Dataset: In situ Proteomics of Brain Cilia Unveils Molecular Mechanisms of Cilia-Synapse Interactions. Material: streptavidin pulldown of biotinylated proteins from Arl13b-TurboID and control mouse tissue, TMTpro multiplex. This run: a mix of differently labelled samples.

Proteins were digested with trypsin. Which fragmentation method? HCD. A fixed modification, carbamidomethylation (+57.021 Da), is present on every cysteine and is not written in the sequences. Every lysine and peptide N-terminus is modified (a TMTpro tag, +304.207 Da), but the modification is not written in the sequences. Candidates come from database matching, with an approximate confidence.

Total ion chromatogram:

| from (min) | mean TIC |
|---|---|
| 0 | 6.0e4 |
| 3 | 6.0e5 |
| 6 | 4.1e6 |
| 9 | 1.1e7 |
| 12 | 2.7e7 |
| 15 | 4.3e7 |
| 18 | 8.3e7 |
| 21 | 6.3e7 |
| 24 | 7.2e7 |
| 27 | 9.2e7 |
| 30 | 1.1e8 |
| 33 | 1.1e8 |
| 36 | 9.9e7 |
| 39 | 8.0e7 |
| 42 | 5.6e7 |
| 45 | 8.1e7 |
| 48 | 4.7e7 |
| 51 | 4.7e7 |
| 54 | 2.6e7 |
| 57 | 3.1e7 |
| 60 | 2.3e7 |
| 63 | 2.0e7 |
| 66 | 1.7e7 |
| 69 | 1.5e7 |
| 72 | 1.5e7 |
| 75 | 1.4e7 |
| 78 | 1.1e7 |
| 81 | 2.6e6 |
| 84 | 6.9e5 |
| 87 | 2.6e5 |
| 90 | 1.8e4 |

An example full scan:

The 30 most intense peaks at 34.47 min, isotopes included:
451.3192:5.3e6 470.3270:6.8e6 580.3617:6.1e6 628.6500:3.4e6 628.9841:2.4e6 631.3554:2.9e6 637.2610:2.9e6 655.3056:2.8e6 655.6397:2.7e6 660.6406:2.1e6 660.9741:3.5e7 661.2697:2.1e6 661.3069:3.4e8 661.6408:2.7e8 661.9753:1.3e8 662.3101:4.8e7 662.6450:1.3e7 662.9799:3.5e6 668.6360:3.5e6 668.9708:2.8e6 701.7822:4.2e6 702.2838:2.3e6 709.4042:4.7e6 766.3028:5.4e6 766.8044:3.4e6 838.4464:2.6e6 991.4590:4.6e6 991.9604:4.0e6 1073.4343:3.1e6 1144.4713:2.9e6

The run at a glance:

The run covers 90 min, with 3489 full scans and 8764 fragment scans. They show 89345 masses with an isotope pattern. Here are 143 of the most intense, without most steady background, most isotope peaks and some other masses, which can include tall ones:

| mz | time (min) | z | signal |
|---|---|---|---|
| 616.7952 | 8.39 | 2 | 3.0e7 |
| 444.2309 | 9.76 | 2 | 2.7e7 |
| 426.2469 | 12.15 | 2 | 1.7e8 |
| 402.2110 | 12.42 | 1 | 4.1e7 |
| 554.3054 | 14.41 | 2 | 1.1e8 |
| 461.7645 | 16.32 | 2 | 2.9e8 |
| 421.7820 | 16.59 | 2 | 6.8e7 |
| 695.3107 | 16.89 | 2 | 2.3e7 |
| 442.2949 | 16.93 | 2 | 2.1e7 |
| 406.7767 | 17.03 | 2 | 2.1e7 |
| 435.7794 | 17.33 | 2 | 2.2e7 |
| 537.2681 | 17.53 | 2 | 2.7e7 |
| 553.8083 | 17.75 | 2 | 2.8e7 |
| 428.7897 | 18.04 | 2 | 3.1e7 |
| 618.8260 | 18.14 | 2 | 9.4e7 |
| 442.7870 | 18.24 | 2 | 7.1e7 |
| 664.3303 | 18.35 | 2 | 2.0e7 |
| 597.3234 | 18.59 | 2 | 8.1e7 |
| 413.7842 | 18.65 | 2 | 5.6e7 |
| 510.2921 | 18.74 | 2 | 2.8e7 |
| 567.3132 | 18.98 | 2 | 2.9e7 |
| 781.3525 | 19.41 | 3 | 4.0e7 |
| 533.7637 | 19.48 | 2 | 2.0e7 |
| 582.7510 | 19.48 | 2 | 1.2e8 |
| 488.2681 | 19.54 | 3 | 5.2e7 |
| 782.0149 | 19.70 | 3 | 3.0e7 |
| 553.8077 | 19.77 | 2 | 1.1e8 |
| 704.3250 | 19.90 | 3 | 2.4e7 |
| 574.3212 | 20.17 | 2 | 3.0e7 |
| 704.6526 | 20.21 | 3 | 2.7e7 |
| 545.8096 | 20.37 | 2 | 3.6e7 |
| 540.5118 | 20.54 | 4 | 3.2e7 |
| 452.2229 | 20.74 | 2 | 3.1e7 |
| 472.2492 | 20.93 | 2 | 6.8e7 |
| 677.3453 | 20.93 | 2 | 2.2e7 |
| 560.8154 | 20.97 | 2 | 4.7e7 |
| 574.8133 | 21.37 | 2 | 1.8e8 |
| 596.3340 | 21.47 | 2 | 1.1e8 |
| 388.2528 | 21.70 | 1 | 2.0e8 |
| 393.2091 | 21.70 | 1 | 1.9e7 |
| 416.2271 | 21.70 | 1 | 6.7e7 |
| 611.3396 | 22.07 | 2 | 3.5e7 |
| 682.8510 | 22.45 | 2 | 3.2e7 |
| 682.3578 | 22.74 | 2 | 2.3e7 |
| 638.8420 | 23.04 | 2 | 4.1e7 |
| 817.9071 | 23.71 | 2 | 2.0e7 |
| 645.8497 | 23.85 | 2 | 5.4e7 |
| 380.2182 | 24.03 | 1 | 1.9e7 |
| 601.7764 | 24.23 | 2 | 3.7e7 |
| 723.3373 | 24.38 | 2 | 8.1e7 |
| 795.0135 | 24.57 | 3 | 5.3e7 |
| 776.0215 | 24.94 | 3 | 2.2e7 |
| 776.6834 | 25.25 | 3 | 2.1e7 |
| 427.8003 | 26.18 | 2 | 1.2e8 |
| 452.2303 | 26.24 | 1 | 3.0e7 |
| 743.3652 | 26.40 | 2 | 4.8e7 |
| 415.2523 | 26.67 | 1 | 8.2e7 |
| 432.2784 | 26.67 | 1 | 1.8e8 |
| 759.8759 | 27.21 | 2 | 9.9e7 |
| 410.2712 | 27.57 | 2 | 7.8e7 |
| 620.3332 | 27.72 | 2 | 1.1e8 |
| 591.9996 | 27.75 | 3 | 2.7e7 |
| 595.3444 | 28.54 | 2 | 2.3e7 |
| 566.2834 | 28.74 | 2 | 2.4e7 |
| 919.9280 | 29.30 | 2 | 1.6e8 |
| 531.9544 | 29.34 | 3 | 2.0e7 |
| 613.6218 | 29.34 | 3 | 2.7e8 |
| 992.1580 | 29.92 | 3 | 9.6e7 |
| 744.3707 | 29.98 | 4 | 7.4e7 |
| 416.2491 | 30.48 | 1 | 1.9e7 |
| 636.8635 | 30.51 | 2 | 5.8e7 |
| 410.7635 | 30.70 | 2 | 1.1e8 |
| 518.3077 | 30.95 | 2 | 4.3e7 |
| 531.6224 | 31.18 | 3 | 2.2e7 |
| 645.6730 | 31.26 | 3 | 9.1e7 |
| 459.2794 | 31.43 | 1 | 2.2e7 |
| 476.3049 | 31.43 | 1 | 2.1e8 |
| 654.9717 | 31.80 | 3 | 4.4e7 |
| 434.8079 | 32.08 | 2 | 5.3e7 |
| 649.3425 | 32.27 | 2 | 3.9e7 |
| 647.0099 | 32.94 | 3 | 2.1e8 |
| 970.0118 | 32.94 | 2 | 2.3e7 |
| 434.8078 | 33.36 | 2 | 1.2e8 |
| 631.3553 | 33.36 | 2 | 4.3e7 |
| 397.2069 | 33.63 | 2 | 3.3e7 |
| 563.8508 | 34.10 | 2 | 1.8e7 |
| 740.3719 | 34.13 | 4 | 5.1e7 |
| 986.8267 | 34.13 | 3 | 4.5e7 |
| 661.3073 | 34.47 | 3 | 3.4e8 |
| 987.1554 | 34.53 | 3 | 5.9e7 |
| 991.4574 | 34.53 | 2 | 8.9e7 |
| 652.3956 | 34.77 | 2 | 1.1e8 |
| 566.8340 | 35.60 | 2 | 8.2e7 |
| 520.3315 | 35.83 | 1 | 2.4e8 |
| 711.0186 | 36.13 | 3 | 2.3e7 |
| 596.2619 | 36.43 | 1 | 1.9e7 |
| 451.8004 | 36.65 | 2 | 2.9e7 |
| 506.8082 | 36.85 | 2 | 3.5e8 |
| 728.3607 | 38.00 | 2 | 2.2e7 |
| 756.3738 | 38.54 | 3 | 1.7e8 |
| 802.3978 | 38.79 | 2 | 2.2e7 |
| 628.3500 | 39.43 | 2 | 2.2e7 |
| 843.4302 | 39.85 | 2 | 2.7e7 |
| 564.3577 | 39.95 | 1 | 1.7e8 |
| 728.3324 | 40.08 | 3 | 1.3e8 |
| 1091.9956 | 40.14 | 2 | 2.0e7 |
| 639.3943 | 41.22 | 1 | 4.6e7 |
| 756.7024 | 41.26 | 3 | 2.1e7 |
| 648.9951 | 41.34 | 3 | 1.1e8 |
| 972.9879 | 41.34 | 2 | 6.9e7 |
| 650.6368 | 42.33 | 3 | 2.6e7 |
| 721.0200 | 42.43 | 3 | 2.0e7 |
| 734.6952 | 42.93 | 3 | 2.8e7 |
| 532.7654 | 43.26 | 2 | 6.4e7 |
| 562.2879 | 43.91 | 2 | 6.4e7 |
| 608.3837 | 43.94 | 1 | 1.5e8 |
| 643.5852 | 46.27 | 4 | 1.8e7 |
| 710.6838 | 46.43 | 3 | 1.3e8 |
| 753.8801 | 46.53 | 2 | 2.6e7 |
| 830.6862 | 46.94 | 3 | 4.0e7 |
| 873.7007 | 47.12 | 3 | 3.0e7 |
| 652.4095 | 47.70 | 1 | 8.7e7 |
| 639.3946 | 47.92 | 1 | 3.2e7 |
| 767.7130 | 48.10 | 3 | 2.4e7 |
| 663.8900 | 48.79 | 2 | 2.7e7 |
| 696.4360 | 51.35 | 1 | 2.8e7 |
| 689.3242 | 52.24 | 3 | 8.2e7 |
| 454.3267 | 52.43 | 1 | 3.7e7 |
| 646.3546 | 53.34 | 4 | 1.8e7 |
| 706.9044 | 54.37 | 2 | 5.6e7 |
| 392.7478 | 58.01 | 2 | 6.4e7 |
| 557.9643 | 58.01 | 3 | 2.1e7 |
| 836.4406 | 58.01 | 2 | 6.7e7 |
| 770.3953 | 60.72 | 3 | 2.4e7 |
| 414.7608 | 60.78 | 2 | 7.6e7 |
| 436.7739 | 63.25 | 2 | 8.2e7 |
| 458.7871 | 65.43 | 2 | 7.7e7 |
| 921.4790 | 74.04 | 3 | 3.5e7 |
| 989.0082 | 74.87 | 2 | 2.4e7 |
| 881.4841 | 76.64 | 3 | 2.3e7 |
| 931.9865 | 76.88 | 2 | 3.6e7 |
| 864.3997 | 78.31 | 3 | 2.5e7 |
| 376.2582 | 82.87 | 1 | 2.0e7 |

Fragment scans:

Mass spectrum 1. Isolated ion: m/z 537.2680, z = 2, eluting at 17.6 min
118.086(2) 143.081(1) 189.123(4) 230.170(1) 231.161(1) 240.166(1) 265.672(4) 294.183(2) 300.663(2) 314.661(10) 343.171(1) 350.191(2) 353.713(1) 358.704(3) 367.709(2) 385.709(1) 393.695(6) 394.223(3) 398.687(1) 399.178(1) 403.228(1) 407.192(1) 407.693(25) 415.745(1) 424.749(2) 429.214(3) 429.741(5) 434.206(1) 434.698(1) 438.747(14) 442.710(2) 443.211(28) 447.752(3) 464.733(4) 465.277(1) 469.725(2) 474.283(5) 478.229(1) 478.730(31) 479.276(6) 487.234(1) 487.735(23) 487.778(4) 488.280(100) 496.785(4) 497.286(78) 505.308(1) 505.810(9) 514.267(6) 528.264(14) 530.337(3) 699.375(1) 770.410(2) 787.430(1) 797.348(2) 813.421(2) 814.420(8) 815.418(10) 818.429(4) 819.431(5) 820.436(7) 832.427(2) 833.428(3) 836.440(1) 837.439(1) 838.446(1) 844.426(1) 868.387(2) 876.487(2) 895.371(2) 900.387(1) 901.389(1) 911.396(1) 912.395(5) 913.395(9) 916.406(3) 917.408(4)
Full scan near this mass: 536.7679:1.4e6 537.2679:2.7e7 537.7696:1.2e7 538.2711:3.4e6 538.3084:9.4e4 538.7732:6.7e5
Fragment annotation:
y1 +V	118.086
y2 +A	189.123
b4(2+)	407.693
b5(2+) +A	443.211
b6(2+) +A	478.730
b2-98	530.337
b4-17	797.348
b4-98(2+)	358.704
b4-18(2+)	398.687
b4-17(2+)	399.178
b5-17	868.387
b5-98(2+)	394.223
b5-18(2+)	434.206
b5-17(2+)	434.698
b6-98(2+)	429.741
b6-18(2+)	469.725
precursor-98(2+)	488.280
precursor-18(2+)	528.264
int(AA)	143.081
Potential peptides:
  RS(ph)GEAAV (95%)

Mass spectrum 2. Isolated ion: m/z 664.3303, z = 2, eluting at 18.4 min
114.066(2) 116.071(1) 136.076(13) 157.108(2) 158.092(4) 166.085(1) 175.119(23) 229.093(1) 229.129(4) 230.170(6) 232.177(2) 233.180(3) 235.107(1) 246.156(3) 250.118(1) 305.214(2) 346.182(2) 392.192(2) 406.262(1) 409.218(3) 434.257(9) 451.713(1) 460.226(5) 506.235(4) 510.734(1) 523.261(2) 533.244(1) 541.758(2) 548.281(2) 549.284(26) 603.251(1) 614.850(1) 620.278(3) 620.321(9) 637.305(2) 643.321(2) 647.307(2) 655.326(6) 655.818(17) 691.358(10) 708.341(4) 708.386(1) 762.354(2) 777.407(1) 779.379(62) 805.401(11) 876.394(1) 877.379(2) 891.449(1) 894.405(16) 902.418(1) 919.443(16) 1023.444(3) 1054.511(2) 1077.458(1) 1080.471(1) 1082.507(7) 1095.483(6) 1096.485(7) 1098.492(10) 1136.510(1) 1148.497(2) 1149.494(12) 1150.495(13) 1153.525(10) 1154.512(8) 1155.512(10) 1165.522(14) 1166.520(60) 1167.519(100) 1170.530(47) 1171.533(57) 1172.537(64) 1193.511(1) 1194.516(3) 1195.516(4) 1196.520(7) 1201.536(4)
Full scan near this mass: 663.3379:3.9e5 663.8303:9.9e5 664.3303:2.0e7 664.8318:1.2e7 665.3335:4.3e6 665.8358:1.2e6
Fragment annotation:
y1 +R	175.119
y2 +A	246.156
y3 +Y	409.218
y4 +N	523.261
y5 +N	637.305
y6 +A	708.341
y7 +A	779.379
y8 +D	894.405
b1 +E	434.257
b2 +D	549.284
b3 +A	620.321
b4 +A	691.358
b5 +N	805.401
b6 +N	919.443
b7 +Y	1082.507
y1-18	157.108
y1-17	158.092
y2-17	229.129
y3-17	392.192
y4-17	506.235
y5-17	620.278
y7-17	762.354
y8-18	876.394
y8-17	877.379
b6-17	902.418
b8-17	1136.510
a1	406.262
a5	777.407
a6	891.449
a7	1054.511
precursor-18(2+)	655.326
precursor-17(2+)	655.818
imm. Y	136.076
intact tag	305.214
Potential peptides:
  EDAANNYAR (99%)

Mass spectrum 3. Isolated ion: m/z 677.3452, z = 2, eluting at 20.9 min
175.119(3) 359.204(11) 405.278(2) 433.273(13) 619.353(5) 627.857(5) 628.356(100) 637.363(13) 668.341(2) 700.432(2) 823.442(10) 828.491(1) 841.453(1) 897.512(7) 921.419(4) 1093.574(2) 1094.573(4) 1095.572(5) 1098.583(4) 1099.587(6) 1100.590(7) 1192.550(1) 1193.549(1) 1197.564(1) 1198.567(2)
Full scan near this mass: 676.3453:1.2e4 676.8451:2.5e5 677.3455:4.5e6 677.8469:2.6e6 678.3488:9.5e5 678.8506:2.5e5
Fragment annotation:
y1 +R	175.119
y3 +PS	359.204
y8	921.419
b1 +Q	433.273
b4 +PGI	700.432
b5 +Q	828.491
y8-98	823.442
b6-98	897.512
a1	405.278
precursor-98(2+)	628.356
precursor-18(2+)	668.341
Potential peptides:
  QPGIQS(ph)PSR (99%)

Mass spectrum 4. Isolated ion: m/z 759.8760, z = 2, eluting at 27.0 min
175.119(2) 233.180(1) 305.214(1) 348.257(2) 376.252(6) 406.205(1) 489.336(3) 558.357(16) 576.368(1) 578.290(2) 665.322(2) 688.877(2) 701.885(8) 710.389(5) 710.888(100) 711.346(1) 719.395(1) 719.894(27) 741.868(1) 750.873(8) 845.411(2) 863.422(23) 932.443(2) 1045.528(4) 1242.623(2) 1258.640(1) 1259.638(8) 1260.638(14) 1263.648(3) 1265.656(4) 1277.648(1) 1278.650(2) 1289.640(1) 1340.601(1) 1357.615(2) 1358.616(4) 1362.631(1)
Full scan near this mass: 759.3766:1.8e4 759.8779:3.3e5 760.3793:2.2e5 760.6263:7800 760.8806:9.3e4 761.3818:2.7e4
Fragment annotation:
y1 +R	175.119
y4 +SSG	406.205
y6 +AT	578.290
y7 +S	665.322
y9 +PT	863.422
b1 +A	376.252
b2 +I	489.336
y9-18	845.411
y10-98	932.443
y11-98	1045.528
b3-98	558.357
a1	348.257
precursor-98(2+)	710.888
precursor-18(2+)	750.873
intact tag	305.214
Potential peptides:
  AIS(ph)PTSATSSGR (98%)

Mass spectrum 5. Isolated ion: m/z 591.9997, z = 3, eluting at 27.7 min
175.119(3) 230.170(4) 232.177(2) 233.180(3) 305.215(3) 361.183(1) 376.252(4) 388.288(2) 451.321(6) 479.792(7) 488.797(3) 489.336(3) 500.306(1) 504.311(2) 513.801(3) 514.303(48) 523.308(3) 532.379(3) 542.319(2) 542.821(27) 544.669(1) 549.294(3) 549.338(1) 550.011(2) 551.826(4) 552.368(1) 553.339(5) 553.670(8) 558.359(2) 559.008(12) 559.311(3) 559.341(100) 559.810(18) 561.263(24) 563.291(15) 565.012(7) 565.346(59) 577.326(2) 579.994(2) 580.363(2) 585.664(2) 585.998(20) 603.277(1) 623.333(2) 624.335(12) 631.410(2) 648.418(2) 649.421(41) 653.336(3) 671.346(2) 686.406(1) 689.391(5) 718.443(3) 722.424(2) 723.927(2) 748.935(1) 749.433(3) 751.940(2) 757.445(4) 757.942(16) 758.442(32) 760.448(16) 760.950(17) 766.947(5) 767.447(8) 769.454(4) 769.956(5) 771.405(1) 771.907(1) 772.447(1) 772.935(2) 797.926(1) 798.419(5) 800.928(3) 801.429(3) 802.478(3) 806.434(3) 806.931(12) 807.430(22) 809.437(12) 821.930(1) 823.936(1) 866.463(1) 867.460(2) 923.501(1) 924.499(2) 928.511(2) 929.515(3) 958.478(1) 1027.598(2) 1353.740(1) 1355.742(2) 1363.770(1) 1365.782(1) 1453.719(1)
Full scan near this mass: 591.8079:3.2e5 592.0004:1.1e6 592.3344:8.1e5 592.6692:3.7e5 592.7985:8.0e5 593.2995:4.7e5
Fragment annotation:
y1 +K	451.321
y2 +T	552.368
y3 +P	649.421
b1 +A	376.252
b2 +Q	504.311
b4 +GQ	689.391
b5 +I	802.478
b6(2+) +R	479.792
b7(2+) +S(ph)	563.291
y3-18	631.410
y4-98	718.443
b7-98	1027.598
b7-98(2+)	514.303
b9-18(2+)	653.336
precursor-98(3+)	559.341
precursor-18(3+)	585.998
intact tag	305.215
Potential peptides:
  AQGQIRS(ph)PTK (99%)

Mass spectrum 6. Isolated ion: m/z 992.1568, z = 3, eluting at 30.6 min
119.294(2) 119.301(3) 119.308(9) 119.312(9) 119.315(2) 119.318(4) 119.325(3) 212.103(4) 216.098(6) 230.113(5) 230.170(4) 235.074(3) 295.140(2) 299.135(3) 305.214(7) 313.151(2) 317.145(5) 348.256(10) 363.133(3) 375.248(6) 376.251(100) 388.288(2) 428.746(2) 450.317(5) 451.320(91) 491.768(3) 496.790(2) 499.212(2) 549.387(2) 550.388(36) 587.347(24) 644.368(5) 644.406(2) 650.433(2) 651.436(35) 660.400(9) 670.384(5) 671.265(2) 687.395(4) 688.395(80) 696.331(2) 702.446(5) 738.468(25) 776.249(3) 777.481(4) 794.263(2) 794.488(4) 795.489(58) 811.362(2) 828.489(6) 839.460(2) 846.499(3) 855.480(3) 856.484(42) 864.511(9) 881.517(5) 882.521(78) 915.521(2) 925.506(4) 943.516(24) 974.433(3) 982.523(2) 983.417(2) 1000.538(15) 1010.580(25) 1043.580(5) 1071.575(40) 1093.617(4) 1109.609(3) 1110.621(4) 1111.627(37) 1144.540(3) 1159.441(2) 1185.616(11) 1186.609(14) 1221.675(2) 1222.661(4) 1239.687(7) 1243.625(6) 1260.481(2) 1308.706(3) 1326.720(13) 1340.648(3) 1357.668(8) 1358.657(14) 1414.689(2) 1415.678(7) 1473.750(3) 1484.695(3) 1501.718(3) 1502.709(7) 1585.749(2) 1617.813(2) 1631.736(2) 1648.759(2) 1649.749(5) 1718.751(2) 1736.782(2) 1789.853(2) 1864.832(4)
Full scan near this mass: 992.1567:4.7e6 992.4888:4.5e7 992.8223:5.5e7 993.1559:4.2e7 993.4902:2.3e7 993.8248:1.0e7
Fragment annotation:
y1 +K	451.320
y2 +V	550.388
y3 +T	651.436
y4 +S	738.468
y5 +G	795.489
y6 +S	882.521
y7 +Q	1010.580
y8 +T	1111.627
y9 +Q	1239.687
y10 +S	1326.720
y11 +M(ox)	1473.750
y13 +GS	1617.813
y15 +GD	1789.853
b1 +A	376.251
b3 +PN	587.347
b4 +T	688.395
b6 +PA	856.484
b7 +S	943.516
b8 +G	1000.538
b9 +A	1071.575
b10 +N	1185.616
b12 +GD	1357.668
b13 +G	1414.689
b14 +S	1501.718
b15 +M(ox)	1648.759
y5-18	777.481
y6-18	864.511
y7-18(2+)	496.790
y8-18	1093.617
y9-18	1221.675
y9-17	1222.661
y10-18	1308.706
b4-18	670.384
b6-17	839.460
b7-18	925.506
b8-18	982.523
b12-17	1340.648
b14-17	1484.695
b15-17	1631.736
b16-17	1718.751
a1	348.256
a4	660.400
a6	828.489
a7	915.521
a9	1043.580
int(PN)	212.103
int(NT)	216.098
int(QT)	230.113
int(SM(ox))	235.074
int(PNT-18)	295.140
int(SQT-18)	299.135
int(PNT)	313.151
int(SQT)	317.145
int(M(ox)SQ)	363.133
intact tag	305.214
b10 13C	1186.609
Potential peptides:
  APNTPASGANGDGSM(ox)SQTQSGSTVK (99%)

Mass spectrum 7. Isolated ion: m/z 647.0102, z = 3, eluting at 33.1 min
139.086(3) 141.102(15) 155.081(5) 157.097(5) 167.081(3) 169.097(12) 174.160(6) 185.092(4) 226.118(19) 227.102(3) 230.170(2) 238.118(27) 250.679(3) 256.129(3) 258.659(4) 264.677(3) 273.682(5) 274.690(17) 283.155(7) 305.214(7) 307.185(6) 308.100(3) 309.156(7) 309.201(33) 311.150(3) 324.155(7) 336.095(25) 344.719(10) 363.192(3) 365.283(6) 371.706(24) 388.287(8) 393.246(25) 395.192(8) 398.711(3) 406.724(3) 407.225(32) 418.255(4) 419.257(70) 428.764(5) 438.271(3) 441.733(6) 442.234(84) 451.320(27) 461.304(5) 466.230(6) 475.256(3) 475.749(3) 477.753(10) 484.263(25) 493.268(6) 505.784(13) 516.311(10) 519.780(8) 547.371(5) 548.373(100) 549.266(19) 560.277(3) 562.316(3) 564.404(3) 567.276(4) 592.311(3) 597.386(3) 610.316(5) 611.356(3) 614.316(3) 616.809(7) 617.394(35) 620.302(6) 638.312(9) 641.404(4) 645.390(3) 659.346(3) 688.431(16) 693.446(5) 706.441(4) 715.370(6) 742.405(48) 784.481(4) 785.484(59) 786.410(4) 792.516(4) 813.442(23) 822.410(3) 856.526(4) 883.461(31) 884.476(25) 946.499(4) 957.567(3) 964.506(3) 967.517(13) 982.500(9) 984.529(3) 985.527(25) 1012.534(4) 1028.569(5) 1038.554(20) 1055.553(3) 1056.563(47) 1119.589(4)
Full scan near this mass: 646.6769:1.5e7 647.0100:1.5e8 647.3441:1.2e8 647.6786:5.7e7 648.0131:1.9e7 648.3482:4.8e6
Fragment annotation:
y1 +K	451.320
y2 +P	548.373
y2(2+)	274.690
y3 +S(ph)	715.370
y4 +A	786.410
y5 +P	883.461
y5(2+)	442.234
y6(2+) +A	477.753
y7 +T	1055.553
b1 +N	419.257
b2 +P	516.311
b4 +PE	742.405
b5 +A	813.442
b6 +A	884.476
b7 +T	985.527
b8 +A	1056.563
y3-98	617.394
y3-98(2+)	309.201
y4-98	688.431
y4-98(2+)	344.719
y5-98	785.484
y5-98(2+)	393.246
y6-98	856.526
y6-98(2+)	428.764
y7-98	957.567
b7-18	967.517
b8-18	1038.554
a8	1028.569
int(AP-28)	141.102
int(AP)	169.097
int(PE)	227.102
int(PPE)	324.155
int(PAS(ph))	336.095
int(PPEA)	395.192
int(PPEAA)	466.230
int(PPEAAT)	567.276
intact tag	305.214
Potential peptides:
  NPPEAATAPAS(ph)PK (99%)

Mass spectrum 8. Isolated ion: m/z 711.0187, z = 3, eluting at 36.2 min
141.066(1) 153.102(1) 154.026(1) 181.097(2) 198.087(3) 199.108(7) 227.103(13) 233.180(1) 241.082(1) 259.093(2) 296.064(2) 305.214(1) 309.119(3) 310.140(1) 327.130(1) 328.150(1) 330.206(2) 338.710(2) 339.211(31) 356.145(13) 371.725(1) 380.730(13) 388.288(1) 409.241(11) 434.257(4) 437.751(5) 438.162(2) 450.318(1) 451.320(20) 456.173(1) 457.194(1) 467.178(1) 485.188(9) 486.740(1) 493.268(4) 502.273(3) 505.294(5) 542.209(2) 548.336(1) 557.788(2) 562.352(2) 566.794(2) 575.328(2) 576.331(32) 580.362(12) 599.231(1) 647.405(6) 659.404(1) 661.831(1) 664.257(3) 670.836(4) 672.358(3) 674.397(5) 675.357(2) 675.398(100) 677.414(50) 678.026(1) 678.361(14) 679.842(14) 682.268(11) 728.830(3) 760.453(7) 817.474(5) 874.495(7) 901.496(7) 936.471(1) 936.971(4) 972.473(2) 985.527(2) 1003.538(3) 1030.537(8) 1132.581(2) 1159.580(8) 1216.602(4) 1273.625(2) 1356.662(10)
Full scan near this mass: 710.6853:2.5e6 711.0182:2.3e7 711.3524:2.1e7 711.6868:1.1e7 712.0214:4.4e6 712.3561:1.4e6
Fragment annotation:
y1 +K	451.320
y2 +E	580.362
y3 +P	677.414
y3(2+)	339.211
y6 +GGT(ph)	972.473
y6(2+)	486.740
y10(2+)	728.830
b1 +E	434.257
b2 +A	505.294
b3 +A	576.331
b4 +V	675.398
b6 +PE	901.496
b7 +E	1030.537
b8 +E	1159.580
b9 +G	1216.602
b10 +G	1273.625
y2-18	562.352
y3-18	659.404
y3-18(2+)	330.206
y4-98	760.453
y4-98(2+)	380.730
y5-98	817.474
y5-98(2+)	409.241
y6-98	874.495
y6-98(2+)	437.751
y7-98	1003.538
y7-98(2+)	502.273
y8-98	1132.581
y8-98(2+)	566.794
y10-98(2+)	679.842
b11-98	1356.662
a3	548.336
a4	647.405
precursor-98(3+)	678.361
int(PE-28)	199.108
int(PE)	227.103
int(EE-18)	241.082
int(EE)	259.093
int(GGT(ph))	296.064
int(PEE)	356.145
int(PEEE)	485.188
int(PEEEG)	542.209
int(PEEEGG)	599.231
intact tag	305.214
Potential peptides:
  EAAVPEEEGGT(ph)PEK (99%)

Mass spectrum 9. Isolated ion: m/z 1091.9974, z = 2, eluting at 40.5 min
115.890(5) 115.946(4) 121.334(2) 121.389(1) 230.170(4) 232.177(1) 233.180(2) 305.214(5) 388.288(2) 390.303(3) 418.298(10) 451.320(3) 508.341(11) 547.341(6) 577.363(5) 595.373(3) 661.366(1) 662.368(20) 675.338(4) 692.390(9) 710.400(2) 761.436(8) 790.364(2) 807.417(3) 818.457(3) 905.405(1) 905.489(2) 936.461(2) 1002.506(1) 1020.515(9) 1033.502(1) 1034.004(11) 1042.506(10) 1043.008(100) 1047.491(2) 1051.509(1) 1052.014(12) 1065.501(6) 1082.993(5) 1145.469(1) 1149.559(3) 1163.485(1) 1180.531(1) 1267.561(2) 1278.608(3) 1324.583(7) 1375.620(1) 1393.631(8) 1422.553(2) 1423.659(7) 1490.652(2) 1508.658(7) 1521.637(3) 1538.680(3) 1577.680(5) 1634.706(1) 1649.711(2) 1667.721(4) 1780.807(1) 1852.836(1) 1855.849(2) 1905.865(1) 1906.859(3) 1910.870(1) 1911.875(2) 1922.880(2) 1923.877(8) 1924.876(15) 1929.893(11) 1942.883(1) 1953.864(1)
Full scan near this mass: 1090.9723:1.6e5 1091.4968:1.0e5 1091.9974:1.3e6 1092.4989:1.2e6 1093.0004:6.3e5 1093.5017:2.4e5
Fragment annotation:
y1 +K	451.320
y2 +G	508.341
y3 +S(ph)	675.338
y4 +D	790.364
y7 +EED	1163.485
y10 +GSD	1422.553
y11 +V	1521.637
b1 +I	418.298
b2 +E	547.341
b3 +D	662.368
b4 +V	761.436
b5 +G	818.457
b6 +S	905.489
b7 +D	1020.515
b8 +E	1149.559
b9 +E	1278.608
b10 +D	1393.631
b11 +D	1508.658
y3-98	577.363
y4-98	692.390
y5-98	807.417
y6-98	936.461
y7-98	1065.501
y7-18	1145.469
y8-98	1180.531
y9-98	1267.561
y10-98	1324.583
y11-98	1423.659
y12-98	1538.680
y13-98	1667.721
b7-18	1002.506
b10-18	1375.620
b11-18	1490.652
b12-98	1577.680
b13-98	1634.706
a1	390.303
precursor-98(2+)	1043.008
precursor-18(2+)	1082.993
intact tag	305.214
Potential peptides:
  IEDVGSDEEDDS(ph)GK (99%)

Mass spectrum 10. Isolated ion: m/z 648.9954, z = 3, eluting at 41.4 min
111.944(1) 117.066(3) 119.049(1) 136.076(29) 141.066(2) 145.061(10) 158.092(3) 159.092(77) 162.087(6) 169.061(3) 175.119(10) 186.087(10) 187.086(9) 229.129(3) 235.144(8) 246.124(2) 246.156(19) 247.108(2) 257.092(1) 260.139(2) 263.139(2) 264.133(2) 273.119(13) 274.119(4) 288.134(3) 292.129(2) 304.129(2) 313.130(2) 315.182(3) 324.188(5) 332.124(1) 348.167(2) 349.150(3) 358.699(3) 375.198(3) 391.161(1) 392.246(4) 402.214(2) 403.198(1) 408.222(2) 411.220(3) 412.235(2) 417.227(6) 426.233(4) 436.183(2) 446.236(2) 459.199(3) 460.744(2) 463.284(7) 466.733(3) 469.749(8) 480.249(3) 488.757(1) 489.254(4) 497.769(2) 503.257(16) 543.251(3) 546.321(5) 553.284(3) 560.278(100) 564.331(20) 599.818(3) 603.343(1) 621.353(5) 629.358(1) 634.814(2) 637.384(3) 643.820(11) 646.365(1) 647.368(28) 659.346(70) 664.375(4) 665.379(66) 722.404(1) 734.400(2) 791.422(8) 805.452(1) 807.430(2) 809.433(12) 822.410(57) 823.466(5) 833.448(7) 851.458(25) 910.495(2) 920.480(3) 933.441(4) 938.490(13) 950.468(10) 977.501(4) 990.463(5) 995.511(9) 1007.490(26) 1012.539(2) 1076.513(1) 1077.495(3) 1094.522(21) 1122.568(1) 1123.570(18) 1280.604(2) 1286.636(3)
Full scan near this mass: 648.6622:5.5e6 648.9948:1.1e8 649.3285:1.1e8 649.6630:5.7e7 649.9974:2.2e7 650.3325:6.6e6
Fragment annotation:
y1 +R	175.119
y2 +A	246.156
y3 +E	375.198
y4 +A	446.236
y5 +G	503.257
y6 +G	560.278
y7 +V	659.346
y8 +Y	822.410
y9 +Q	950.468
y10 +G	1007.490
y11 +S	1094.522
y12 +W	1280.604
b1 +S	392.246
b2 +A	463.284
b3 +T	564.331
b4 +T	665.379
b5 +W	851.458
b6 +S	938.490
b7 +G	995.511
b8 +Q	1123.570
b9 +Y	1286.636
y1-17	158.092
y2-17	229.129
y6-17	543.251
y8-17(2+)	403.198
y9-17	933.441
y9-18(2+)	466.733
y10-17	990.463
y11-18	1076.513
y11-17	1077.495
b3-18	546.321
b4-18	647.368
b5-18	833.448
b6-18	920.480
b7-18	977.501
a4	637.384
a5	823.466
a6	910.495
int(SG-28)	117.066
int(SG)	145.061
int(GQ)	186.087
int(YV-28)	235.144
int(WS-28)	246.124
int(TW-28)	260.139
int(YV)	263.139
int(QY-28)	264.133
int(SGQ)	273.119
int(WS)	274.119
int(TW)	288.134
int(QY)	292.129
int(GQY)	349.150
int(SGQY)	436.183
int(WSGQ)	459.199
imm. Y	136.076
imm. W	159.092
Potential peptides:
  SATTWSGQYVGGAEAR (99%)

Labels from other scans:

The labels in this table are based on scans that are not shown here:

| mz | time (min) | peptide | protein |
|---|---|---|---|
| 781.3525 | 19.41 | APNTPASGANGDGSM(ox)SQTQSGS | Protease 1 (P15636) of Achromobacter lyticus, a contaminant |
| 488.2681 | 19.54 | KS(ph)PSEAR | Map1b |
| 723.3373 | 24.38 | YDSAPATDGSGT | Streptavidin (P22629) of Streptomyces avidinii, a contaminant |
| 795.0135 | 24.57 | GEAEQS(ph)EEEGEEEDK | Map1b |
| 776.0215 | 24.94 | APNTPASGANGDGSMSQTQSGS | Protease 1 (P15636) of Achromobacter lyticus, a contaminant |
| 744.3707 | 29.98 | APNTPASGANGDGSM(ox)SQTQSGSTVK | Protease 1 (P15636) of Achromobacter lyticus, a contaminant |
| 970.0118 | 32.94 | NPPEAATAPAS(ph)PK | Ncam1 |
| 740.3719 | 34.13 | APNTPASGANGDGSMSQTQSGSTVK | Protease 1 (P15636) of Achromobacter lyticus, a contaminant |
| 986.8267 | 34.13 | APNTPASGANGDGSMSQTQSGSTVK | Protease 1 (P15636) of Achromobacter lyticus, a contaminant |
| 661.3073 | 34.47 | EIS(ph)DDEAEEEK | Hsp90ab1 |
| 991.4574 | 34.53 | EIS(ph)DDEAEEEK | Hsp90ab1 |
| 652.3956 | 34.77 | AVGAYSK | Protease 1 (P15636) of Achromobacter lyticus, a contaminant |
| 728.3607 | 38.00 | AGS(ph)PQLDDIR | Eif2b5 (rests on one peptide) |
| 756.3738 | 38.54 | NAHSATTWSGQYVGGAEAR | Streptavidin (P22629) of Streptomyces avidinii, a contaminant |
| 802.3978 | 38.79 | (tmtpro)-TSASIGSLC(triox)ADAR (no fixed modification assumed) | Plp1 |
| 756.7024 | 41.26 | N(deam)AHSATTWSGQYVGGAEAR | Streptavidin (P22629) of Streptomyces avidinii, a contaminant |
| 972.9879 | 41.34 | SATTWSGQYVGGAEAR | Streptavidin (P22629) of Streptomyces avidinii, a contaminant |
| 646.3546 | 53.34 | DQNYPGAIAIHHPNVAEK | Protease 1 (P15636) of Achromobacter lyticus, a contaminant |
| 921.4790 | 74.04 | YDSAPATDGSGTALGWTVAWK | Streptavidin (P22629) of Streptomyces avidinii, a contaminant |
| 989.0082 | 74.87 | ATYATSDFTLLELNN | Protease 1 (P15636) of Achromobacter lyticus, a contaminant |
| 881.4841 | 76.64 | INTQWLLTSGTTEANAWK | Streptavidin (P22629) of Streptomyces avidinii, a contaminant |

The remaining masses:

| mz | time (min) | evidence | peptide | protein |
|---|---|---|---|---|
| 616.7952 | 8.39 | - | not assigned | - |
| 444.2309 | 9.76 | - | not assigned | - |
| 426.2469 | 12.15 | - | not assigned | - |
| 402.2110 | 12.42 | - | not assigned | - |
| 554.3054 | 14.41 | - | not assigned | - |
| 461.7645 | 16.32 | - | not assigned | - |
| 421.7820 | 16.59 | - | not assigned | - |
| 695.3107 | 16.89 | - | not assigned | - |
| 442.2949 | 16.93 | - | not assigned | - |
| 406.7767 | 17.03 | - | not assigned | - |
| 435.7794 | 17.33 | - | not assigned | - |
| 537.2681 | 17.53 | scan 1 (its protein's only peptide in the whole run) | RS(ph)GEAAV | Pfkm (rests on one peptide) |
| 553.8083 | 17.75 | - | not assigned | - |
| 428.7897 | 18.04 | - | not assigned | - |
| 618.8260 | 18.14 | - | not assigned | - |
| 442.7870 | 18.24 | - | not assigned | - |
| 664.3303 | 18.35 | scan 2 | EDAANNYAR | Tuba1a (or a close relative) |
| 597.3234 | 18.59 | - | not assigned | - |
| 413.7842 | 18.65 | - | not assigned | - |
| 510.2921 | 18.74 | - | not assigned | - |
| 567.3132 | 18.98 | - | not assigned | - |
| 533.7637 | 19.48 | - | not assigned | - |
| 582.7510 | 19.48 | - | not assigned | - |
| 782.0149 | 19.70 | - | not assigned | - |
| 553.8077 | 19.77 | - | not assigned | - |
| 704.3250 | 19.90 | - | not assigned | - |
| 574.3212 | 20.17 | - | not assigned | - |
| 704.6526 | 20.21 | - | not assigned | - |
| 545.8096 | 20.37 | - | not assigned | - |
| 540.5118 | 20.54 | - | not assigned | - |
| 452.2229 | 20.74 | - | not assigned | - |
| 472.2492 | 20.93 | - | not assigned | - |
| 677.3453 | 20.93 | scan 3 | QPGIQS(ph)PSR | Map1b |
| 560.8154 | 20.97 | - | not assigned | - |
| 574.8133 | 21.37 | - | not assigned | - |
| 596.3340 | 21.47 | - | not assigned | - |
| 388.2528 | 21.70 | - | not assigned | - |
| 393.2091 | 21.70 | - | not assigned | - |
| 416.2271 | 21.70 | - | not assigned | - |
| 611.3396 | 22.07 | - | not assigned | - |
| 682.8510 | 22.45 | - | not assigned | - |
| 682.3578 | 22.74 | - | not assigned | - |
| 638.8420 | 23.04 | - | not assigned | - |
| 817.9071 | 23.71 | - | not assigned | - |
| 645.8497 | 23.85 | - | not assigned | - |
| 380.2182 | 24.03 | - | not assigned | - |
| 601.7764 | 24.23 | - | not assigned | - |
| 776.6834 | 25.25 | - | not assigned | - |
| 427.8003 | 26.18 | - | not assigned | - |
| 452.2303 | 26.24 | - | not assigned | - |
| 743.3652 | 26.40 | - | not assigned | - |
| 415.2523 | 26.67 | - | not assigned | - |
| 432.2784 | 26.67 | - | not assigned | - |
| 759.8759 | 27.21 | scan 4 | AIS(ph)PTSATSSGR | Myo5a |
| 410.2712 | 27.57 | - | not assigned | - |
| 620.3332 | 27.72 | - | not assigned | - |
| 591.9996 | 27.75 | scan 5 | AQGQIRS(ph)PTK | Cap2 |
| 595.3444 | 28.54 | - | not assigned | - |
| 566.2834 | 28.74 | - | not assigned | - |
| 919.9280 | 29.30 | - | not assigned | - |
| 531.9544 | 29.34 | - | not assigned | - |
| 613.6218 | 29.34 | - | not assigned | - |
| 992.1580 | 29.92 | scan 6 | APNTPASGANGDGSM(ox)SQTQSGSTVK | Protease 1 (P15636) of Achromobacter lyticus, a contaminant |
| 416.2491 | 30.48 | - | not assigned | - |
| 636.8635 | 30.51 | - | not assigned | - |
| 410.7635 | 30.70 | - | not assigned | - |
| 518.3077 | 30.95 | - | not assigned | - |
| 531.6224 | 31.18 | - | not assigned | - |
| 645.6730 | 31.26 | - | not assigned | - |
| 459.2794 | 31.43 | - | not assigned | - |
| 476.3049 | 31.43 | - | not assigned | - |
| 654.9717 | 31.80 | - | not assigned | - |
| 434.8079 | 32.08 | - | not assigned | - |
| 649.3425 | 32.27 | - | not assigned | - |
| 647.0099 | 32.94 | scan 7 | NPPEAATAPAS(ph)PK | Ncam1 |
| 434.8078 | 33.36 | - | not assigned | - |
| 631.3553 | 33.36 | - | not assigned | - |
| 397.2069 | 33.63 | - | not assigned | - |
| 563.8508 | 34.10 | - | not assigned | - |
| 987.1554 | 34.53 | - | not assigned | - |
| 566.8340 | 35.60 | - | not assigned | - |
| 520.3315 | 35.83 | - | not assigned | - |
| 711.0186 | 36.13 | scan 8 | EAAVPEEEGGT(ph)PEK | Ryr2 |
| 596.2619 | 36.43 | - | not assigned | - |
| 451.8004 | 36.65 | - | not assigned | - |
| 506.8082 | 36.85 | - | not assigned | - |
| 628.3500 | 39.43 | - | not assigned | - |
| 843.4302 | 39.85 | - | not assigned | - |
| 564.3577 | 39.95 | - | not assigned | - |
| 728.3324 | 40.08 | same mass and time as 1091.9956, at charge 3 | IEDVGSDEEDDS(ph)GK | Hsp90ab1 |
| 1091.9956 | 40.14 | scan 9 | IEDVGSDEEDDS(ph)GK | Hsp90ab1 |
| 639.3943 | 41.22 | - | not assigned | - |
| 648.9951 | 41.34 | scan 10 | SATTWSGQYVGGAEAR | Streptavidin (P22629) of Streptomyces avidinii, a contaminant |
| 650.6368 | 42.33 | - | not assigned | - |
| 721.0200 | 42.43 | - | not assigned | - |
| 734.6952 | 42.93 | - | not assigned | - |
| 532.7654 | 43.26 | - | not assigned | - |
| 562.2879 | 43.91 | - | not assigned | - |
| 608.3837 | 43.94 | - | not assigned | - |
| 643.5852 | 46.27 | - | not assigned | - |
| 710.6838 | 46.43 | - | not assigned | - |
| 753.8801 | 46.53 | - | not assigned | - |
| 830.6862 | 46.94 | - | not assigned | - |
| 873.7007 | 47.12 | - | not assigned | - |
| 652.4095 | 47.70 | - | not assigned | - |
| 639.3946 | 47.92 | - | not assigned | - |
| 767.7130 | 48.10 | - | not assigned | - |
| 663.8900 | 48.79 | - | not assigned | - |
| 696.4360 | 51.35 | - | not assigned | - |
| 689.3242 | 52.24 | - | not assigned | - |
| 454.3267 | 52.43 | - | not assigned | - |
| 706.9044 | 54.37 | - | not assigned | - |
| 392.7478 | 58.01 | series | likely a PEG-type polymer or detergent, in a series with steps of C2H4O | - |
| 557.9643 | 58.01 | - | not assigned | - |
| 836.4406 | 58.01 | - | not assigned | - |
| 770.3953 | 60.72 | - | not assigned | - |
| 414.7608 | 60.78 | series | likely a PEG-type polymer or detergent, in a series with steps of C2H4O | - |
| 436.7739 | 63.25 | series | likely a PEG-type polymer or detergent, in a series with steps of C2H4O | - |
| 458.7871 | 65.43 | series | likely a PEG-type polymer or detergent, in a series with steps of C2H4O | - |
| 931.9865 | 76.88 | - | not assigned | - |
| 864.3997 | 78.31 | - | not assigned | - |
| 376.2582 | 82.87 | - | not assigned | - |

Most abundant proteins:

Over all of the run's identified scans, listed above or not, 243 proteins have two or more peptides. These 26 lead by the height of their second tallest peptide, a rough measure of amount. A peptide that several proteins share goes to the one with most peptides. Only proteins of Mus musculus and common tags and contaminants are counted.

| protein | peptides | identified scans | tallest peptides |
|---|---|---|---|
| Heat shock protein HSP 90-beta (Hsp90ab1, P11499) | 4 | 11 | 3.4e8 1.3e8 3.6e5 |
| Streptavidin (P22629, Streptomyces avidinii), a common contaminant | 28 | 75 | 1.7e8 1.1e8 8.1e7 |
| Protease 1 (P15636, Achromobacter lyticus), a common contaminant | 42 | 72 | 1.1e8 9.6e7 4.0e7 |
| Microtubule-associated protein 1B (Map1b, P14873) | 52 | 82 | 5.3e7 5.2e7 2.2e7 |
| Adenylyl cyclase-associated protein 2 (Cap2, Q9CYT6) | 2 | 2 | 2.7e7 1.5e7 |
| Myelin proteolipid protein (Plp1, P60202) | 9 | 14 | 2.2e7 9.4e6 2.6e6 |
| Pyruvate carboxylase, mitochondrial (Pc, Q05920) | 61 | 77 | 1.1e7 8.9e6 8.0e6 |
| Syntaxin-binding protein 1 (Stxbp1, O08599) | 19 | 30 | 8.4e6 6.9e6 5.8e6 |
| Trypsin (P00761, Sus scrofa), a common contaminant | 9 | 17 | 1.7e7 6.8e6 3.6e6 |
| Neural cell adhesion molecule 1 (Ncam1, P13595) | 17 | 22 | 2.1e8 6.6e6 5.5e6 |
| Propionyl-CoA carboxylase alpha chain, mitochondrial (Pcca, Q91ZA3) | 22 | 26 | 1.4e7 6.4e6 5.9e6 |
| Neurobeachin (Nbea, Q9EPN1) | 4 | 5 | 9.4e6 6.4e6 2.4e6 |
| Nuclear ubiquitous casein and cyclin-dependent kinase substrate 1 (Nucks1, Q80XU3) | 3 | 4 | 6.9e6 5.3e6 2.8e5 |
| Tubulin alpha-1A chain (Tuba1a, P68369) (or a close relative) | 19 | 31 | 2.0e7 5.0e6 3.9e6 |
| 14-3-3 protein beta/alpha (Ywhab, Q9CQV8) | 10 | 12 | 1.0e7 4.9e6 1.1e6 |
| Band 4.1-like protein 1 (Epb41l1, Q9Z2H5) | 18 | 24 | 1.8e7 4.7e6 3.7e6 |
| Actin, cytoplasmic 2 (Actg1, P63260) | 10 | 11 | 9.5e6 4.6e6 1.8e6 |
| Protein furry homolog (Fry, E9Q8I9) | 5 | 7 | 1.6e7 4.3e6 2.1e6 |
| Gamma-enolase (Eno2, P17183) | 6 | 9 | 6.5e6 4.1e6 3.2e6 |
| Keratin, type II cytoskeletal 1 (KRT1, P04264, Homo sapiens), a common contaminant | 19 | 20 | 4.6e6 3.6e6 2.1e6 |
| Beta-adducin (Add2, Q9QYB8) | 3 | 5 | 1.1e7 3.4e6 1.2e6 |
| 14-3-3 protein gamma (Ywhag, P61982) | 4 | 6 | 1.4e7 3.3e6 1.1e6 |
| Anion exchange protein (Slc4a4, E9Q8N8) | 2 | 4 | 6.9e6 3.3e6 |
| Synaptic vesicle glycoprotein 2A (Sv2a, Q9JIS5) | 4 | 7 | 3.4e6 3.1e6 2.0e6 |
| Microtubule-associated protein 1A (Map1a, Q9QYR6) | 12 | 14 | 6.2e6 2.9e6 2.8e6 |
| Spectrin beta chain, non-erythrocytic 1 (Sptbn1, Q62261) | 12 | 13 | 4.3e6 2.7e6 2.5e6 |